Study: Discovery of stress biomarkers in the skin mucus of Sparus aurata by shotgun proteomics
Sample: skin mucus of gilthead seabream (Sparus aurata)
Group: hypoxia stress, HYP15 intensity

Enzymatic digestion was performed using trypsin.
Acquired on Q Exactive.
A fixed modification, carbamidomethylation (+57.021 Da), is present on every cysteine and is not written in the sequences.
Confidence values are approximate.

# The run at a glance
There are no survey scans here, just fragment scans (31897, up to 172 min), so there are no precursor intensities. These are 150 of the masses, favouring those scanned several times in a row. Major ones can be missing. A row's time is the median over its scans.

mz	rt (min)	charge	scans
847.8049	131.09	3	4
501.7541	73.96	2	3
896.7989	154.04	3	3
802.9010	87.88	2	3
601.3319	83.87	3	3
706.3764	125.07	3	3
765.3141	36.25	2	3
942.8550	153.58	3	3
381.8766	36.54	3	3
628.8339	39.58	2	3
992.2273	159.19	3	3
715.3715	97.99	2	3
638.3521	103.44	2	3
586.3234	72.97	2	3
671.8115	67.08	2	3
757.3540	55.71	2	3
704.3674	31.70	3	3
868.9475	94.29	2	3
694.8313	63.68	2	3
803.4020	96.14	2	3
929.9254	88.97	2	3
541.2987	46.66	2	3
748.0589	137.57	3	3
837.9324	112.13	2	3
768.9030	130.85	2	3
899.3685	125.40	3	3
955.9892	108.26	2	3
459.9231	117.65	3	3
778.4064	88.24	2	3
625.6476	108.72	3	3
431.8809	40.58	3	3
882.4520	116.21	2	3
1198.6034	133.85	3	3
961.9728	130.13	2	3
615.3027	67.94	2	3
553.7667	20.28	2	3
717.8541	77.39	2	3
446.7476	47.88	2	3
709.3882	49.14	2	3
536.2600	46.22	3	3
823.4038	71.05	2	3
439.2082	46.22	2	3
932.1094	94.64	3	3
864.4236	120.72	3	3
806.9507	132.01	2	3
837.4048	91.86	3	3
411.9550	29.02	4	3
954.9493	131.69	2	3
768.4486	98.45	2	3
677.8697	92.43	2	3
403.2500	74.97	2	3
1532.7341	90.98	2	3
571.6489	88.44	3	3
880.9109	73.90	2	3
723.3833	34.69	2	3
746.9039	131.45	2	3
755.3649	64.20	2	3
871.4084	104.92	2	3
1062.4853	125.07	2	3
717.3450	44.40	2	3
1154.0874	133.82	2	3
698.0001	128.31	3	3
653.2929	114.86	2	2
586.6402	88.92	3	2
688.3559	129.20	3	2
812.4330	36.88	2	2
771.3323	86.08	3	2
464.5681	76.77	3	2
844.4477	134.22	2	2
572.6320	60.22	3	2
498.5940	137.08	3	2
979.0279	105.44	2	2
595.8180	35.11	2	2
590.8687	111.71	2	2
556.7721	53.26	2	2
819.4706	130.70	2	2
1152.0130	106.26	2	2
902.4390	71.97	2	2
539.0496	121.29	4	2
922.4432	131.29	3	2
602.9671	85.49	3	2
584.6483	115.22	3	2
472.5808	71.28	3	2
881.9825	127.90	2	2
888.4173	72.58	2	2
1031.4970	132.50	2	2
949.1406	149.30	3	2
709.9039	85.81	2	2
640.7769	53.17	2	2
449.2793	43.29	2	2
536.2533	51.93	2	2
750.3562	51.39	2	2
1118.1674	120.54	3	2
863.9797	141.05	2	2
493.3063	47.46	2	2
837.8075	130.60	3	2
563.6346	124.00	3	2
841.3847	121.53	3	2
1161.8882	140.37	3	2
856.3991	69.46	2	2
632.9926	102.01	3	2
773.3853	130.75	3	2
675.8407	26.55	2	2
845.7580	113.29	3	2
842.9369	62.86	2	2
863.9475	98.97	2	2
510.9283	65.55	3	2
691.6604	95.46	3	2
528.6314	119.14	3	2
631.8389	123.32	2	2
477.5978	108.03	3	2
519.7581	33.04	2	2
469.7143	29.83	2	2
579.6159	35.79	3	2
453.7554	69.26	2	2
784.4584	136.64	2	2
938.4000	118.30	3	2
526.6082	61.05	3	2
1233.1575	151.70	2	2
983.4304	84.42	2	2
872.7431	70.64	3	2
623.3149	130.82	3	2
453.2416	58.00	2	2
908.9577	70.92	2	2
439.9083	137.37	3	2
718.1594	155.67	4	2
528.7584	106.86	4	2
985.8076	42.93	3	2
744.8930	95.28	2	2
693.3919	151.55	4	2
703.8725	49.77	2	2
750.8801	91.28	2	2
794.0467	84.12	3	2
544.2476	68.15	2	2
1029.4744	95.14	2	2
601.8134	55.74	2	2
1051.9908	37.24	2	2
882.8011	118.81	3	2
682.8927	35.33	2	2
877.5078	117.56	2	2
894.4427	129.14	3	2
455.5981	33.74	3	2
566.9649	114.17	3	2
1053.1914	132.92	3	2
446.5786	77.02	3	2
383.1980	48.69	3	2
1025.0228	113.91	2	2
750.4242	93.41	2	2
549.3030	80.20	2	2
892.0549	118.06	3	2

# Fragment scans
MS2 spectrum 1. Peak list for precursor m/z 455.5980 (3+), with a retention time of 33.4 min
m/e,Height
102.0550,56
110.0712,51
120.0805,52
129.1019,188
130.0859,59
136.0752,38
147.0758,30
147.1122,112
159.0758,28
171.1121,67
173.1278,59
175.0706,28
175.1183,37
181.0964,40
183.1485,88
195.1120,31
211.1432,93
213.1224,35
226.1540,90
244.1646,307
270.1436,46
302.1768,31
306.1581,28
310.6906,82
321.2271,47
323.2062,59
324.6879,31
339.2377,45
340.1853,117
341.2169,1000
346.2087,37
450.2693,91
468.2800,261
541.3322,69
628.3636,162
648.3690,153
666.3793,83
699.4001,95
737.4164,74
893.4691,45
Assignments:
- y1, 147.11
- y2, 244.16
- y3, 341.22
- y3^2, 171.11
- y5, 541.33
- y6, 628.36
- y7, 699.40
- b2, 226.15
- b3, 339.24
- b4, 468.28
- b6, 666.38
- b7, 737.42
- y1-H2O, 129.10
- y1-NH3, 130.09
- y3-H2O, 323.21
- b3-H2O, 321.23
- b4-H2O, 450.27
- b6-H2O, 648.37
- b6-H2O^2, 324.69
- b9-H2O, 893.47
- int. SS-CO, 147.08
- int. AS, 159.08
- int. SS, 175.07
- int. PL-CO, 183.15
- int. PP, 195.11
- int. PL, 211.14
- int. PTA, 270.14
- int. PLE, 340.19
- immonium E, 102.06
Putative peptide: KPLEPTASSLPPK
Estimated confidence: high
Source protein: Envoplakin-like (LOC115575925, A0A671TZM8)

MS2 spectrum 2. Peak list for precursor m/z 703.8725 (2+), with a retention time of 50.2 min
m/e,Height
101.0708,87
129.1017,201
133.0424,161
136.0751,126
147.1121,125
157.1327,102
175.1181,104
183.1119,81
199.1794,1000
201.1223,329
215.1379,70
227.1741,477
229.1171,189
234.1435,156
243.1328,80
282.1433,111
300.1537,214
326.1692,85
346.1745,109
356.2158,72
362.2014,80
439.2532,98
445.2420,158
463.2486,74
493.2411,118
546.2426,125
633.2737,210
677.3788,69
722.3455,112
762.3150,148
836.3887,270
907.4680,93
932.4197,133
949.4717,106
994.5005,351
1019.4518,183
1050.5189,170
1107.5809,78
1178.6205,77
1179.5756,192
Assignments:
- y1, 147.11
- y2, 234.14
- y4, 463.25
- y6, 677.38
- y8, 907.47
- y9, 994.50
- y10, 1107.58
- y11, 1178.62
- b2, 229.12
- b3, 300.15
- y1-H2O, 129.10
- y4-H2O, 445.24
- b3-H2O, 282.14
- a2, 201.12
- immonium Q, 101.07
Putative peptide: EVAISTETIQTSK
Estimated confidence: high
Source protein: Keratin 15 (krt94, A0A671TYG4) (or a close relative)

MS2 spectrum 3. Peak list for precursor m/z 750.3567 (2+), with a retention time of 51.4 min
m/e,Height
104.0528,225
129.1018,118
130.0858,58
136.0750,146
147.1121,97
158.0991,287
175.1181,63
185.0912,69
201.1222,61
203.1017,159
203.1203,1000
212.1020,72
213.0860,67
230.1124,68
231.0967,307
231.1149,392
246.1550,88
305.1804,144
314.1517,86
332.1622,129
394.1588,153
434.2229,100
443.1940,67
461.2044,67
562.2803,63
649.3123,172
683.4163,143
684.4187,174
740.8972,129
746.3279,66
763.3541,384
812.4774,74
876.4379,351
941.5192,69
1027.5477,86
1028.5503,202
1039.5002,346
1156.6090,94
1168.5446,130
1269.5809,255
Assignments:
- y1, 147.11
- y3, 305.18
- y4, 434.22
- y5, 562.28
- y6, 649.31
- y7, 763.35
- y8, 876.44
- y9, 1039.50
- y10, 1168.54
- y11, 1269.58
- b2, 231.11
- b3, 332.16
- b4, 461.20
- y1-H2O, 129.10
- y1-NH3, 130.09
- y2-NH3, 201.12
- y7-NH3, 746.33
- b3-H2O, 314.15
- b4-H2O, 443.19
- a2, 203.12
- int. TE-CO, 203.10
- int. TE-H2O, 213.09
- int. TE, 231.10
- int. TEY, 394.16
- immonium M, 104.05
- immonium Y, 136.08
Putative peptide: MVTEYLNSQESAK
Estimated confidence: high
Source protein: Staphylococcal nuclease domain-containing protein (SND1, A0A671Z3A8)

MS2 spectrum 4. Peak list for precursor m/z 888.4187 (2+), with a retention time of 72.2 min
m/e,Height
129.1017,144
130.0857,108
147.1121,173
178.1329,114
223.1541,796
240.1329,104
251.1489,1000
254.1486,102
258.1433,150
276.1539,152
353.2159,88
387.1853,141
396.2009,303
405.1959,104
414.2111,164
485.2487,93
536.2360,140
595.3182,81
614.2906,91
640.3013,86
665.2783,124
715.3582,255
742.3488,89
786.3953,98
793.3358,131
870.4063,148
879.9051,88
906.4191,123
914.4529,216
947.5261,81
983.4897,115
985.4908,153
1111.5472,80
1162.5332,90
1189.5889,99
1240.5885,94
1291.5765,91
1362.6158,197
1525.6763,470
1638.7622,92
Assignments:
- y1, 147.11
- y2, 276.15
- y3, 405.20
- y4, 536.24
- y5, 665.28
- y6, 793.34
- y7, 906.42
- y9, 1162.53
- y10, 1291.58
- y11, 1362.62
- y12, 1525.68
- y13, 1638.76
- b2, 251.15
- b3, 414.21
- b4, 485.25
- b5, 614.29
- b6, 742.35
- b7, 870.41
- b8, 983.49
- b9, 1111.55
- b10, 1240.59
- y1-H2O, 129.10
- y1-NH3, 130.09
- y2-H2O, 258.14
- y3-H2O, 387.19
- b3-H2O, 396.20
- a2, 223.15
- prec-NH3^2, 879.91
Putative peptide: HLYAEQQLQEMEEK
Estimated confidence: high
Source protein: Myosin-9 (MYH9, A0A671YF98)
Looks chimeric with: LASVPAGGAVAAPSAAGGGAAAAGAAPAAAEEK (3+), giving y7 715.36, y8 786.40, y10 914.45, y11 985.49

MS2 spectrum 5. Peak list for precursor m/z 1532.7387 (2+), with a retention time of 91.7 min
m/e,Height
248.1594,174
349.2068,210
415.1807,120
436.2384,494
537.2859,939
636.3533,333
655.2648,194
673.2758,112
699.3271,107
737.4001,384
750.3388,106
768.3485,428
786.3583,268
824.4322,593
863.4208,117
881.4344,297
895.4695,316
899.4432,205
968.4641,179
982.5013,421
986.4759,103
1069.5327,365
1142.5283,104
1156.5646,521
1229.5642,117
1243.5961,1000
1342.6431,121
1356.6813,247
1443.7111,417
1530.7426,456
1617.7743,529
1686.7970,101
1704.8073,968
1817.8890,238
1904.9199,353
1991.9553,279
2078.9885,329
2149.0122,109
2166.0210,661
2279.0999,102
Assignments:
- y2, 248.16
- y3, 349.21
- y4, 436.24
- y5, 537.29
- y6, 636.35
- y7, 737.40
- y8, 824.43
- y9, 895.47
- y10, 982.50
- y11, 1069.53
- y12, 1156.56
- y13, 1243.60
- y14, 1356.68
- y15, 1443.71
- y16, 1530.74
- y17, 1617.77
- y18, 1704.81
- y19, 1817.89
- y20, 1904.92
- y21, 1991.96
- y22, 2078.99
- y23, 2166.02
- y24, 2279.10
- b8, 699.33
- b9, 786.36
- b10, 899.44
- b11, 986.48
- y18-H2O, 1686.80
- b9-H2O, 768.35
- b10-H2O, 881.43
- b11-H2O, 968.46
- b13-H2O, 1142.53
- b14-H2O, 1229.56
- b15-H2O, 1342.64
- int. LDGE, 415.18
Putative peptide: LLDGEGGGSISSSSLSSSSLSSSSASTVTSTTK
Estimated confidence: high
Source protein: Keratin, type I cytoskeletal 13-like (LOC115575999, A0A671WEC4) (or a close relative)

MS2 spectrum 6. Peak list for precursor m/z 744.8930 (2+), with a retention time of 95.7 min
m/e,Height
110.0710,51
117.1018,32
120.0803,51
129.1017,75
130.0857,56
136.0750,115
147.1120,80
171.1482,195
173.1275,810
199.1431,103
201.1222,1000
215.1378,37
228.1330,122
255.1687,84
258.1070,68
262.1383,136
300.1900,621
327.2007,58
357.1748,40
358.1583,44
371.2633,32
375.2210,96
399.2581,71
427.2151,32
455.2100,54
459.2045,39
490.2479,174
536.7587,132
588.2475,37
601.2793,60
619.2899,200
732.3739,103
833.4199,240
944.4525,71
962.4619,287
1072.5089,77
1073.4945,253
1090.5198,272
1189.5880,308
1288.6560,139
Assignments:
- y1, 147.11
- y2, 262.14
- y3, 375.22
- y4, 490.25
- y5, 619.29
- y6, 732.37
- y7, 833.42
- y8, 962.46
- y9, 1090.52
- y10, 1189.59
- y11, 1288.66
- b2, 201.12
- b3, 300.19
- b4, 399.26
- y1-H2O, 129.10
- y1-NH3, 130.09
- y5-H2O, 601.28
- y8-H2O, 944.45
- y9-H2O, 1072.51
- y9-NH3, 1073.49
- y9-H2O^2, 536.76
- a2, 173.13
- a4, 371.26
- int. VV-CO, 171.15
- int. VV, 199.14
- int. TI, 215.14
- int. VQ, 228.13
- int. QE, 258.11
- int. VVQ, 327.20
- int. VQE, 357.17
- int. IED, 358.16
- int. TIED, 459.20
Putative peptide: SIVVQETIEDIDK
Estimated confidence: high
Source protein: Calumenin a (CALU, A0A671UDV4)

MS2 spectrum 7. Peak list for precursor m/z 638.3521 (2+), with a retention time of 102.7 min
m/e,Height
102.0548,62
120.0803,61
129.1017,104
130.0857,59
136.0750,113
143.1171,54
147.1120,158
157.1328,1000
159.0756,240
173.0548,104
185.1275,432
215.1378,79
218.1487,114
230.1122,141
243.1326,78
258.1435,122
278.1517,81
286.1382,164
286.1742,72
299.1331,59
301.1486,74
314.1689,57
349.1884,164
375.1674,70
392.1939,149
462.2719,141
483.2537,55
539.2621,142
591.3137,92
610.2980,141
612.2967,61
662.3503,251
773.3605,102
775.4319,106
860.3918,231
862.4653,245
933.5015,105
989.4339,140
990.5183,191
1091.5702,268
Assignments:
- y1, 147.11
- y2, 218.15
- y3, 349.19
- y4, 462.27
- y5, 591.31
- y6, 662.35
- y7, 775.43
- y8, 862.47
- y9, 933.50
- y10, 990.52
- y11, 1091.57
- b2, 185.13
- b3, 286.17
- y1-H2O, 129.10
- y1-NH3, 130.09
- b6-H2O, 483.25
- a2, 157.13
- int. TG, 159.08
- int. IT, 215.14
- int. TGA, 230.11
- int. EI, 243.13
- int. LAE, 314.17
- immonium E, 102.05
Putative peptide: AITGASLAEIMAK
Estimated confidence: high
Source protein: Large ribosomal subunit protein eL24 (RPL24, A0A671V7J4)

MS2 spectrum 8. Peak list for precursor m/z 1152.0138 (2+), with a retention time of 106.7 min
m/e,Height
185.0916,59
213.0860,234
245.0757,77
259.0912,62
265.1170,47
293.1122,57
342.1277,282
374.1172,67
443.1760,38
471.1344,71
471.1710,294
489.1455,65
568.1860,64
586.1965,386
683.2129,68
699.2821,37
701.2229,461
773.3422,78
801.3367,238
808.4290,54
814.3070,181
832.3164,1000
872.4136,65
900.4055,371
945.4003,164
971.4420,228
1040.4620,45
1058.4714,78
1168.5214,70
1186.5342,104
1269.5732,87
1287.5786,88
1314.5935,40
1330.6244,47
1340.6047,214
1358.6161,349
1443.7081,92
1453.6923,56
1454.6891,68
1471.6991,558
Assignments:
- y7, 832.32
- y8, 945.40
- b2, 293.11
- b6, 801.34
- b7, 900.41
- b8, 971.44
- b9, 1058.47
- b10, 1186.53
- b11, 1287.58
- b12, 1358.62
- b13, 1471.70
- y7-H2O, 814.31
- b9-H2O, 1040.46
- b10-H2O, 1168.52
- b11-H2O, 1269.57
- b12-H2O, 1340.60
- b13-H2O, 1453.69
- a2, 265.12
- a6, 773.34
- a7, 872.41
- a12, 1330.62
- a13, 1443.71
- int. PD-CO, 185.09
- int. PD, 213.09
- int. DE, 245.08
- int. EE, 259.09
- int. PDE, 342.13
- int. DEE, 374.12
- int. PDEE, 471.17
- int. DEED, 489.15
- int. PDEED, 586.20
- int. PDEEDD, 701.22
- b13-H2O iso1, 1454.69
Putative peptide: YEEELHVASQTALPDEEDDL
Estimated confidence: fairly high
Source protein: GTP-binding nuclear protein Ran (RAN, A0A671V8D0)

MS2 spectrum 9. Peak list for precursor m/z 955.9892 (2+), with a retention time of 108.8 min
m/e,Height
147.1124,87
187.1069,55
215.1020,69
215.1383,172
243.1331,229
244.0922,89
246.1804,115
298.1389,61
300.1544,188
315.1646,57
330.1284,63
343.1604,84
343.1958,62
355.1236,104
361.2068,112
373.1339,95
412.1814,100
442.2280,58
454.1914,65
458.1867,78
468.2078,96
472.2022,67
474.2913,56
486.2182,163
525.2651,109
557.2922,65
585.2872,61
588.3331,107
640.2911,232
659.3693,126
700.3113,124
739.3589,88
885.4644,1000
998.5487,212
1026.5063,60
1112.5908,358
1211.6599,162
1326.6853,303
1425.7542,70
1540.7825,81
Assignments:
- y1, 147.11
- y2, 246.18
- y3, 361.21
- y4, 474.29
- y5, 588.33
- y6, 659.37
- y8, 885.46
- y9, 998.55
- y10, 1112.59
- y11, 1211.66
- y12, 1326.69
- y13, 1425.75
- y14, 1540.78
- b2, 243.13
- b3, 300.15
- b5, 486.22
- b6, 585.29
- b7, 700.31
- b10, 1026.51
- y3-H2O, 343.20
- b5-H2O, 468.21
- a2, 215.14
- a6, 557.29
- int. DV-CO, 187.11
- int. DV, 215.10
- int. GAD, 244.09
- int. PEA, 298.14
- int. DVD, 330.13
- int. NID, 343.16
- int. EGAD, 373.13
- int. PEAN, 412.18
- int. DVNL, 442.23
- int. PEANI, 525.27
- int. PEANID, 640.29
Putative peptide: LEGADVDVNLPEANIDVK
Estimated confidence: high
Source protein: AHNAK nucleoprotein (AHNAK, A0A671VWS5)

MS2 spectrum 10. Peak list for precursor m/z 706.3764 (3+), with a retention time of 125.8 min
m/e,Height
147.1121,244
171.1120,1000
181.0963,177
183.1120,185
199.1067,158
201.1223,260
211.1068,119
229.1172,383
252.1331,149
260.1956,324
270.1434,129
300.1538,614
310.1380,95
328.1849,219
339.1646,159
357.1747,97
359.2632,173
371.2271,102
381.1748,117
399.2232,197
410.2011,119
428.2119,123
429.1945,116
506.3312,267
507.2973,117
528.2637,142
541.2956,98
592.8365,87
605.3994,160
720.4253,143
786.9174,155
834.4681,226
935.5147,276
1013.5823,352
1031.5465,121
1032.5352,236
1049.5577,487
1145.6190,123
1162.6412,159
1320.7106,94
Assignments:
- y1, 147.11
- y2, 260.20
- y3, 359.26
- y4, 506.33
- y5, 605.40
- y6, 720.43
- y7, 834.47
- y8, 935.51
- y9, 1049.56
- y10, 1162.64
- y12, 1320.71
- b2, 171.11
- b3, 300.15
- b4, 399.22
- b5, 528.26
- y9-H2O, 1031.55
- y9-NH3, 1032.54
- y10-NH3, 1145.62
- y15-NH3^2, 786.92
- a4, 371.23
- int. PT-H2O, 181.10
- int. PT, 199.11
- int. VE-CO, 201.12
- int. VE-H2O, 211.11
- int. VE, 229.12
- int. PTA-H2O, 252.13
- int. PTA, 270.14
- int. VEV, 328.18
- int. PTAS, 357.17
- int. PTASA, 428.21
- int. PTASAL, 541.30
Putative peptide: AVEVEPTASALNTNDVFVLK
Estimated confidence: high
Source protein: Scinderin like a (scinla, A0A671V110)

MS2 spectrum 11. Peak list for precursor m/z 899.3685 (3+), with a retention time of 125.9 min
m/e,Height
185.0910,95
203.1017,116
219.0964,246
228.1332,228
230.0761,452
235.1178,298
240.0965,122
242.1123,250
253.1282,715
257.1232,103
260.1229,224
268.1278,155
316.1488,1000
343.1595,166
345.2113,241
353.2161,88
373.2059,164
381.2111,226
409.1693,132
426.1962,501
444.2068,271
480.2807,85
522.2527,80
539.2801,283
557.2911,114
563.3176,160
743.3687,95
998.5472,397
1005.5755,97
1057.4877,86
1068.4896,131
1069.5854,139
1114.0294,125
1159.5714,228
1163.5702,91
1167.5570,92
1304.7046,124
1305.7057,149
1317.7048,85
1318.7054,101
Assignments:
- y2, 219.10
- y3, 316.15
- b2, 230.08
- b3, 343.16
- b4, 444.21
- b5, 557.29
- b6, 743.37
- b4-H2O, 426.20
- b5-H2O, 539.28
Putative peptide: DNLTLWTSDSCQADGEDSEQQPAE
Estimated confidence: fairly high
Source protein: 14-3-3 domain-containing protein (ywhaz, A0A671TNW1)

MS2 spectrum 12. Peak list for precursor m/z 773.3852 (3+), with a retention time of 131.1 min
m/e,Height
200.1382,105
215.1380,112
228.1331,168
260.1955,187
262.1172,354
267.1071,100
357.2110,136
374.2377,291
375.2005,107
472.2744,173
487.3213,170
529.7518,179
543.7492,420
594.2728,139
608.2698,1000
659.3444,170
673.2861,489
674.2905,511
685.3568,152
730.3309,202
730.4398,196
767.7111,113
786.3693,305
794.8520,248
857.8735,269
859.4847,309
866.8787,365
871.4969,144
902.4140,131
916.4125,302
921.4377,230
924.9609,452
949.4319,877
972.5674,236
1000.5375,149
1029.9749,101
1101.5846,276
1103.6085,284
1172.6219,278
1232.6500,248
Assignments:
- y2, 260.20
- y3, 374.24
- y4, 487.32
- y7, 730.44
- y8, 859.48
- y9, 972.57
- y10, 1103.61
- y11, 1232.65
- y12^2, 685.36
- b6, 673.29
- b7, 786.37
- b8, 949.43
- b9^2, 543.75
- b10^2, 608.27
- b12^2, 730.33
- b13^2, 794.85
- b15^2, 866.88
- b16^2, 916.41
- b18^2, 1029.97
- y3-NH3, 357.21
- b15-H2O^2, 857.87
- a8, 921.44
- prec-NH3^3, 767.71
- int. IN-CO, 200.14
- int. IN, 228.13
- int. HE, 267.11
Putative peptide: TREGNDLYHEMIESGVINLK
Estimated confidence: high
Source protein: ATP synthase subunit beta (ATP5F1B, A0A671YXY2)

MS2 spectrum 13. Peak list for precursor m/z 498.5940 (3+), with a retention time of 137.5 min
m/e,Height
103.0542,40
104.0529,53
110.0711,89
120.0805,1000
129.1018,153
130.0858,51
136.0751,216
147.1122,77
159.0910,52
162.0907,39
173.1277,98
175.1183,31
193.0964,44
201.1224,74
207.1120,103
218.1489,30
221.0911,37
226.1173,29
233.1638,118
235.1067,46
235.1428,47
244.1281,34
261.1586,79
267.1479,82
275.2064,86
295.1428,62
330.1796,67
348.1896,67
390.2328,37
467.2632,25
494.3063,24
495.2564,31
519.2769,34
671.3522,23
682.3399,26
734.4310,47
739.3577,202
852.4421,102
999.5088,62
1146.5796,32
Assignments:
- y1, 147.11
- y2, 275.21
- y3, 390.23
- y4, 519.28
- y5, 682.34
- y6, 739.36
- y7, 852.44
- y8, 999.51
- y9, 1146.58
- b2, 235.11
- b3, 348.19
- b4, 495.26
- y1-H2O, 129.10
- y1-NH3, 130.09
- b3-H2O, 330.18
- a2, 207.11
- a4, 467.26
- int. SL-CO, 173.13
- int. GY-CO, 193.10
- int. SL, 201.12
- int. GY, 221.09
- int. LF-CO, 233.16
- int. DK, 244.13
- int. LF, 261.16
- int. FF-CO, 267.15
- int. FF, 295.14
- immonium F, 120.08
- immonium Y, 136.08
Putative peptide: FSLFFLGYEDKK
Estimated confidence: high
Source protein: Lactoylglutathione lyase (GLO1, A0A671YQL2)

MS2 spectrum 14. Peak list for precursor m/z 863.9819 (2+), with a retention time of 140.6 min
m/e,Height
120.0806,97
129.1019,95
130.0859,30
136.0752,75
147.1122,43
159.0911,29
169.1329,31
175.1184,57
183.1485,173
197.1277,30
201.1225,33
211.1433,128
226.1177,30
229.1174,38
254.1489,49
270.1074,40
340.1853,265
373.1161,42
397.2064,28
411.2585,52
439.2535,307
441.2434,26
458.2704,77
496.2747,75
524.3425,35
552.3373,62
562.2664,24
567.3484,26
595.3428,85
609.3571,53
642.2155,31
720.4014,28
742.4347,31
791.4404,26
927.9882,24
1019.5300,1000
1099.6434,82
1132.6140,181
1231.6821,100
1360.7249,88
Assignments:
- y1, 175.12
- y4, 458.27
- y6, 720.40
- y7, 791.44
- y9, 1019.53
- y10, 1132.61
- y11, 1231.68
- y12, 1360.72
- b3, 254.15
- b5, 496.27
- b6, 595.34
- y4-NH3, 441.24
- a2, 129.10
- a6, 567.35
- int. VP-CO, 169.13
- int. PI-CO, 183.15
- int. VP, 197.13
- int. EV-CO, 201.12
- int. PI, 211.14
- int. EV, 229.12
- int. PIE, 340.19
- int. VPIE, 439.25
- int. PIEVI, 552.34
- int. PMAYV, 562.27
- immonium Y, 136.08
Putative peptide: GVPIEVIPMAYVPVSR
Estimated confidence: high
Source protein: Ribose-5-phosphate isomerase (RPIA, A0A671Y390)

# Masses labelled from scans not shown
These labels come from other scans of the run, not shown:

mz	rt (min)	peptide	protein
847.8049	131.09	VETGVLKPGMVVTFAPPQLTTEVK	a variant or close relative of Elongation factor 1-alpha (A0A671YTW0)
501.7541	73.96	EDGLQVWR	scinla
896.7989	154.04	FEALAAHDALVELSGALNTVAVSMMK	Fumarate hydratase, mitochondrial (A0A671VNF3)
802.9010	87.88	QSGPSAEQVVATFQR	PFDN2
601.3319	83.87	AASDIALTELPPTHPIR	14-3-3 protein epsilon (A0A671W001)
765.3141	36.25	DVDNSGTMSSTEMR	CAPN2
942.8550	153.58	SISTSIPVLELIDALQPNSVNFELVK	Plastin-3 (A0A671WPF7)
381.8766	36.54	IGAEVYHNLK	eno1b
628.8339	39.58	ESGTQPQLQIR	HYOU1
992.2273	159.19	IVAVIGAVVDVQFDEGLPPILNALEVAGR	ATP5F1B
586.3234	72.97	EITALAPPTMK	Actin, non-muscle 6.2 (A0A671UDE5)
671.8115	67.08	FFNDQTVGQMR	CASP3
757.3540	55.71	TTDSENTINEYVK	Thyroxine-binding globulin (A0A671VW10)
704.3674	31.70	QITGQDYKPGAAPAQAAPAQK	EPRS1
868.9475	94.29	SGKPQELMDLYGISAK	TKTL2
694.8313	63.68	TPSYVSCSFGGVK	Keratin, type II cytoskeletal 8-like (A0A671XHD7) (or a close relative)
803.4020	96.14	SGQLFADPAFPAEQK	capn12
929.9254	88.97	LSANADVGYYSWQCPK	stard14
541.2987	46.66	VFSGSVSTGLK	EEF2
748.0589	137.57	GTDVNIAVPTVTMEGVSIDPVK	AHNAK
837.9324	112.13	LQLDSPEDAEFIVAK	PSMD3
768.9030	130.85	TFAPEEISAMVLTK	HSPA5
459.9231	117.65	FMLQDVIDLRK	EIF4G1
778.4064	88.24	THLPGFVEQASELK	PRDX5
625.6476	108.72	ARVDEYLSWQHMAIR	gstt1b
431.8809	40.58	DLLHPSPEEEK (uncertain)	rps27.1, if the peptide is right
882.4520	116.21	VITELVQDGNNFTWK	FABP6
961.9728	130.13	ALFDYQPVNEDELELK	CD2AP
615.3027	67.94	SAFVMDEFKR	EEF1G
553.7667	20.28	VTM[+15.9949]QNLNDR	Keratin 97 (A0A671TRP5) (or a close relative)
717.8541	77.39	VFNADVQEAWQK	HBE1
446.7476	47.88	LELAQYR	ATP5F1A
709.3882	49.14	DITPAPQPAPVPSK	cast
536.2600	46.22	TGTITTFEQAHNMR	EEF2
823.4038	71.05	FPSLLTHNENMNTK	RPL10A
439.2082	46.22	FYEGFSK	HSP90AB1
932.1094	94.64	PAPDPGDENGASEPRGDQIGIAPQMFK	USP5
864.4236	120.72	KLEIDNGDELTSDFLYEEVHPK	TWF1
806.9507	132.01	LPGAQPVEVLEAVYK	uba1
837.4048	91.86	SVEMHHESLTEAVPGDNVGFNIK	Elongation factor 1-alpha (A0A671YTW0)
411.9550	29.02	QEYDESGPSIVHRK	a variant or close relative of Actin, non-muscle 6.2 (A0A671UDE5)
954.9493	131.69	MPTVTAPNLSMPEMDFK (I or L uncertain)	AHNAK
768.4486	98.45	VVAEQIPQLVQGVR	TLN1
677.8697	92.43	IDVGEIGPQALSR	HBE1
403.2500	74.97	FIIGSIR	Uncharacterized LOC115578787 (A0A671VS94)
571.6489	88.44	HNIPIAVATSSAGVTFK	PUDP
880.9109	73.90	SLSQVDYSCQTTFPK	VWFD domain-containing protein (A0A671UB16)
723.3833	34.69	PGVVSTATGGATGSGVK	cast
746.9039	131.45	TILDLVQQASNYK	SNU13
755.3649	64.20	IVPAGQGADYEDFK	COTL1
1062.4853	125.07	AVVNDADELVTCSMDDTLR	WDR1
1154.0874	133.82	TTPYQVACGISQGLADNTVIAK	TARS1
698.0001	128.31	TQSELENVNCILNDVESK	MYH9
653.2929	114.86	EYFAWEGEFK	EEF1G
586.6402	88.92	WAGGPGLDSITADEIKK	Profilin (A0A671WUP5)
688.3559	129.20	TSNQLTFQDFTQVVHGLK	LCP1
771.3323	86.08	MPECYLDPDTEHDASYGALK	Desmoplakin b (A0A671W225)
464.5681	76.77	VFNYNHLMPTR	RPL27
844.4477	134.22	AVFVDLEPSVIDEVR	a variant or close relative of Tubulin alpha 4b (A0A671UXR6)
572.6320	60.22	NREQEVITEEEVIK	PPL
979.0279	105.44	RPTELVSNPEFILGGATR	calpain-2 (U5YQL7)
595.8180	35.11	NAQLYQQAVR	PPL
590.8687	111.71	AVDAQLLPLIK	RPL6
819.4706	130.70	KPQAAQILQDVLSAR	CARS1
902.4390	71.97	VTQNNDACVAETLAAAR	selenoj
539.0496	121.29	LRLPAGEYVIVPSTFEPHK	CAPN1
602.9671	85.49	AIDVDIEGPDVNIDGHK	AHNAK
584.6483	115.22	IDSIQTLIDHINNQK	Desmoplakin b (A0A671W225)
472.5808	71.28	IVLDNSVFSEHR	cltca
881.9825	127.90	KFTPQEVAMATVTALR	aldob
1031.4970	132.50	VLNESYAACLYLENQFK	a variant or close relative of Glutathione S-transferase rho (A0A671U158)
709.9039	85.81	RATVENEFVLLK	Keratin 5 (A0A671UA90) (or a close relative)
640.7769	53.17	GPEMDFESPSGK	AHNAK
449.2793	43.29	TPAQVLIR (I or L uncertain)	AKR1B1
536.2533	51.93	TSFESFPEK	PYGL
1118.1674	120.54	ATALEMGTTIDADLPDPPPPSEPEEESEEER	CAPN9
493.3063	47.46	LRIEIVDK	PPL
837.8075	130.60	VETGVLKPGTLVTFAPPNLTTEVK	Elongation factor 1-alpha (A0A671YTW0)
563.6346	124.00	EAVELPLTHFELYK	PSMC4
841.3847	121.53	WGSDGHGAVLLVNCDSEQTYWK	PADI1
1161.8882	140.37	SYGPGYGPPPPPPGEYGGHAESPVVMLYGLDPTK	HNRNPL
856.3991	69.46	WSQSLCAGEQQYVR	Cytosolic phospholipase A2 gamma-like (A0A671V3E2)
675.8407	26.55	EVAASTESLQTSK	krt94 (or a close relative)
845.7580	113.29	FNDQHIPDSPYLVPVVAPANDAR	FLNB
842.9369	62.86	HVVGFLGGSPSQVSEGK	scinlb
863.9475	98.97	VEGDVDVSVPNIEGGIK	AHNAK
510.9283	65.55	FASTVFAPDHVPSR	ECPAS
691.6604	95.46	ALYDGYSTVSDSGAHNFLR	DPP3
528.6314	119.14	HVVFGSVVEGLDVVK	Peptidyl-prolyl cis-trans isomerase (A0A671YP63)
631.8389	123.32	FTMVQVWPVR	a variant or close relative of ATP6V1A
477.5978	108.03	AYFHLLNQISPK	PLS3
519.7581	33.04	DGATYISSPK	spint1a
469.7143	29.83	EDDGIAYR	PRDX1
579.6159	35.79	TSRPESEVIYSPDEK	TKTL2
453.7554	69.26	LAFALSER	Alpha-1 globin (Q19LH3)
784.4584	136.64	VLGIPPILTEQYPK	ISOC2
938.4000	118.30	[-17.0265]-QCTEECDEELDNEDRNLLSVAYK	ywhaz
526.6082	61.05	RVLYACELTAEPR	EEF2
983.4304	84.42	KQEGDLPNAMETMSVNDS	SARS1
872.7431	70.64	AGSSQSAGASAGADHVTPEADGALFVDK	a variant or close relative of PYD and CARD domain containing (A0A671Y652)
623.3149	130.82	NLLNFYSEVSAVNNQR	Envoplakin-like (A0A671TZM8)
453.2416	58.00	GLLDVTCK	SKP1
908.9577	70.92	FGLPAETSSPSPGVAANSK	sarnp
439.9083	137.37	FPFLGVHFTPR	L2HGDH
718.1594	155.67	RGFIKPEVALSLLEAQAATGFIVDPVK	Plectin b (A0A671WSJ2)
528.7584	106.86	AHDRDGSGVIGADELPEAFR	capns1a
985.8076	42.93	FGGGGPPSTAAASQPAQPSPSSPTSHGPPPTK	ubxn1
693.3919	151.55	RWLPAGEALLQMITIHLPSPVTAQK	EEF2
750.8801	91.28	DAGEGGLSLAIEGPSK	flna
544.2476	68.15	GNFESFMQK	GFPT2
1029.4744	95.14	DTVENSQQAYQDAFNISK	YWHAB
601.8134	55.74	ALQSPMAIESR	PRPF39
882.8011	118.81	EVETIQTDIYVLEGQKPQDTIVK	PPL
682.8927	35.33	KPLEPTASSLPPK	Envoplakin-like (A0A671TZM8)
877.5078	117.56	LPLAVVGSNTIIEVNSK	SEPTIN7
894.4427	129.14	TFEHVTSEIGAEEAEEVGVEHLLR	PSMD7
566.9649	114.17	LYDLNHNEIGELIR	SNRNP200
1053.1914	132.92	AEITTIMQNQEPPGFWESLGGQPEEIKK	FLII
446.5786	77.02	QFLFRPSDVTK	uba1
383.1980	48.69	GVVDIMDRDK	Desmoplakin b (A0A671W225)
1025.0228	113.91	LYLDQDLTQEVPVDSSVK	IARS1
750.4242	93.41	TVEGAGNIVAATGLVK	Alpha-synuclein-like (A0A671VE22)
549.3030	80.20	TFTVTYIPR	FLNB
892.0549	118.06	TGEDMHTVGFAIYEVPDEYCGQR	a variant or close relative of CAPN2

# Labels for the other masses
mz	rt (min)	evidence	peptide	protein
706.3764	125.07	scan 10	AVEVEPTASALNTNDVFVLK	scinla
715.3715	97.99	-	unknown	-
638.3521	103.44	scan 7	AITGASLAEIMAK	RPL24
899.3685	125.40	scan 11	DNLTLWTSDSCQADGEDSEQQPAE	ywhaz
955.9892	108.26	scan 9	LEGADVDVNLPEANIDVK	AHNAK
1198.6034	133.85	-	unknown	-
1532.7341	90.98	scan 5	LLDGEGGGSISSSSLSSSSLSSSSASTVTSTTK	Keratin, type I cytoskeletal 13-like (A0A671WEC4) (or a close relative)
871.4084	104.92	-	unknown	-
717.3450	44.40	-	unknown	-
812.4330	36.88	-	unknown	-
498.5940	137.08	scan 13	FSLFFLGYEDKK	GLO1
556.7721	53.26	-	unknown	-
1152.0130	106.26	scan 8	YEEELHVASQTALPDEEDDL	RAN
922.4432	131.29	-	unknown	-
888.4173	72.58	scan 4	HLYAEQQLQEMEEK	MYH9
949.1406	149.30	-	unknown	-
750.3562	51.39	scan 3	MVTEYLNSQESAK	SND1
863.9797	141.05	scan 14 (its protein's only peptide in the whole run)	GVPIEVIPMAYVPVSR	RPIA (rests on one peptide)
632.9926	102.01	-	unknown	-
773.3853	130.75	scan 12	TREGNDLYHEMIESGVINLK	ATP5F1B
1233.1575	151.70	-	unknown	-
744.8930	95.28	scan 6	SIVVQETIEDIDK	CALU
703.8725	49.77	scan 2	EVAISTETIQTSK	krt94 (or a close relative)
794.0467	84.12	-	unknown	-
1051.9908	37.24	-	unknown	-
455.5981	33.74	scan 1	KPLEPTASSLPPK	Envoplakin-like (A0A671TZM8)

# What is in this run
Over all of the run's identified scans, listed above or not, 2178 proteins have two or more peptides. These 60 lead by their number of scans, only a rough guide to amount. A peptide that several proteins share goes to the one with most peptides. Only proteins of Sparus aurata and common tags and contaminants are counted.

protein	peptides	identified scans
Actin, non-muscle 6.2 (LOC115581364, A0A671UDE5)	55	602
Scinderin like a (scinla, A0A671V110)	50	503
Keratin, type I cytoskeletal 13-like (LOC115575999, A0A671WEC4)	79	384
Keratin 5 (LOC115584555, A0A671UA90)	45	357
Desmoplakin b (LOC115591463, A0A671W225)	188	354
Periplakin (PPL, A0A671V0I1)	120	289
AHNAK nucleoprotein (AHNAK, A0A671VWS5)	173	287
Myosin-9 (MYH9, A0A671YF98)	104	212
Elongation factor 1-alpha (LOC115578801, A0A671YTW0)	38	205
Filamin B (FLNB, A0A671XU40)	105	201
Glyceraldehyde-3-phosphate dehydrogenase (GAPDHS, A0A671WFH9)	22	196
Envoplakin a (evpla, A0A671YGU6)	116	189
Heat shock protein 8 (HSPA8, A0A671U983)	45	154
Envoplakin-like (LOC115575925, A0A671TZM8)	85	149
Actinin alpha 4 (ACTN4, A0A671WKF9)	45	136
Scinderin like b (scinlb, A0A671XSP4)	40	118
E1 ubiquitin-activating enzyme (uba1, A0A671UQN0)	54	113
Myosin-9 (MYH9, A0A671YFK1)	68	112
EF-hand domain-containing protein (A0A671W847)	13	112
Ba1 globin, like (HBE1, A0A671UM87)	13	110
Elongation factor 2 (EEF2, A0A671UK57)	42	107
Keratin 4 (LOC115583917, A0A671XAX9)	25	102
Calpastatin (cast, A0A671UB59)	38	97
Cytoplasmic dynein 1 heavy chain 1 (DYNC1H1, A0A671V6I0)	84	92
Bifunctional glutamate/proline--tRNA ligase (EPRS1, A0A671YUF6)	54	92
Transitional endoplasmic reticulum ATPase (VCP, A0A671VWG5)	45	91
VWFD domain-containing protein (A0A671UB16)	37	91
Filamin A (flna, A0A671TL89)	61	90
Envoplakin-like (LOC115575925, A0A671U1Y1)	62	87
Clathrin heavy chain (cltca, A0A671V0B5)	58	86
Junction plakoglobin a (JUP, A0A671TTF4)	37	86
14-3-3 domain-containing protein (ywhaz, A0A671TNW1)	19	85
ATP synthase subunit beta (ATP5F1B, A0A671YXY2)	24	83
Tubulin alpha 4b (LOC115585223, A0A671UXR6)	37	82
Alpha-1,4 glucan phosphorylase (PYGL, A0A671WEA0)	41	80
Plectin b (LOC115567390, A0A671WSJ2)	64	77
Protein disulfide-isomerase (P4HB, A0A671TLY7)	27	76
Myosin-10-like (myh14, A0A671X426)	54	75
Keratin 15 (krt94, A0A671TYG0)	27	74
Kinectin 1 (KTN1, A0A671USY5)	50	73
WD repeat domain 1 (WDR1, A0A671UFW9)	25	73
Protein disulfide-isomerase (PDIA3, A0A671XUZ4)	29	72
Glutathione S-transferase rho (LOC115579343, A0A671U158)	18	72
Heat shock protein 90, alpha (cytosolic), class B member 1 (HSP90AB1, A0A671UEE4)	34	71
Deoxycytidylate deaminase (LOC115581070, A0A671W2G8)	14	71
Serotransferrin (Tf, F2YLA1)	27	70
14-3-3 domain-containing protein (ywhaq, A0A671YNB7)	17	67
Tubulin beta chain (A0A671YHJ9)	21	66
Fructose-bisphosphate aldolase (ALDOA, A0A671VEZ0)	20	65
Branched-chain-amino-acid aminotransferase (BCAT2, A0A671XCP9)	19	65
Plastin-3 (PLS3, A0A671X3K8)	32	64
Pyruvate kinase (PKM, A0A671VT28)	28	63
adenosylhomocysteinase (AHCY, A0A671UQ44)	18	63
glutamine--fructose-6-phosphate transaminase (isomerizing) (GFPT1, A0A671UJ77)	28	62
Transketolase (TKTL2, A0A671UQV0)	23	61
Inositol-1-monophosphatase (LOC115570187, A0A671WGG2)	18	61
Spectrin alpha chain, non-erythrocytic 1 (SPTAN1, A0A671Y1M2)	53	59
Endoplasmic reticulum chaperone BIP (HSPA5, A0A671V0X6)	26	59
Keratin 97 (LOC115578798, A0A671TRP5)	38	58
Anterior gradient 2 (AGR2, A0A671U4C8)	9	58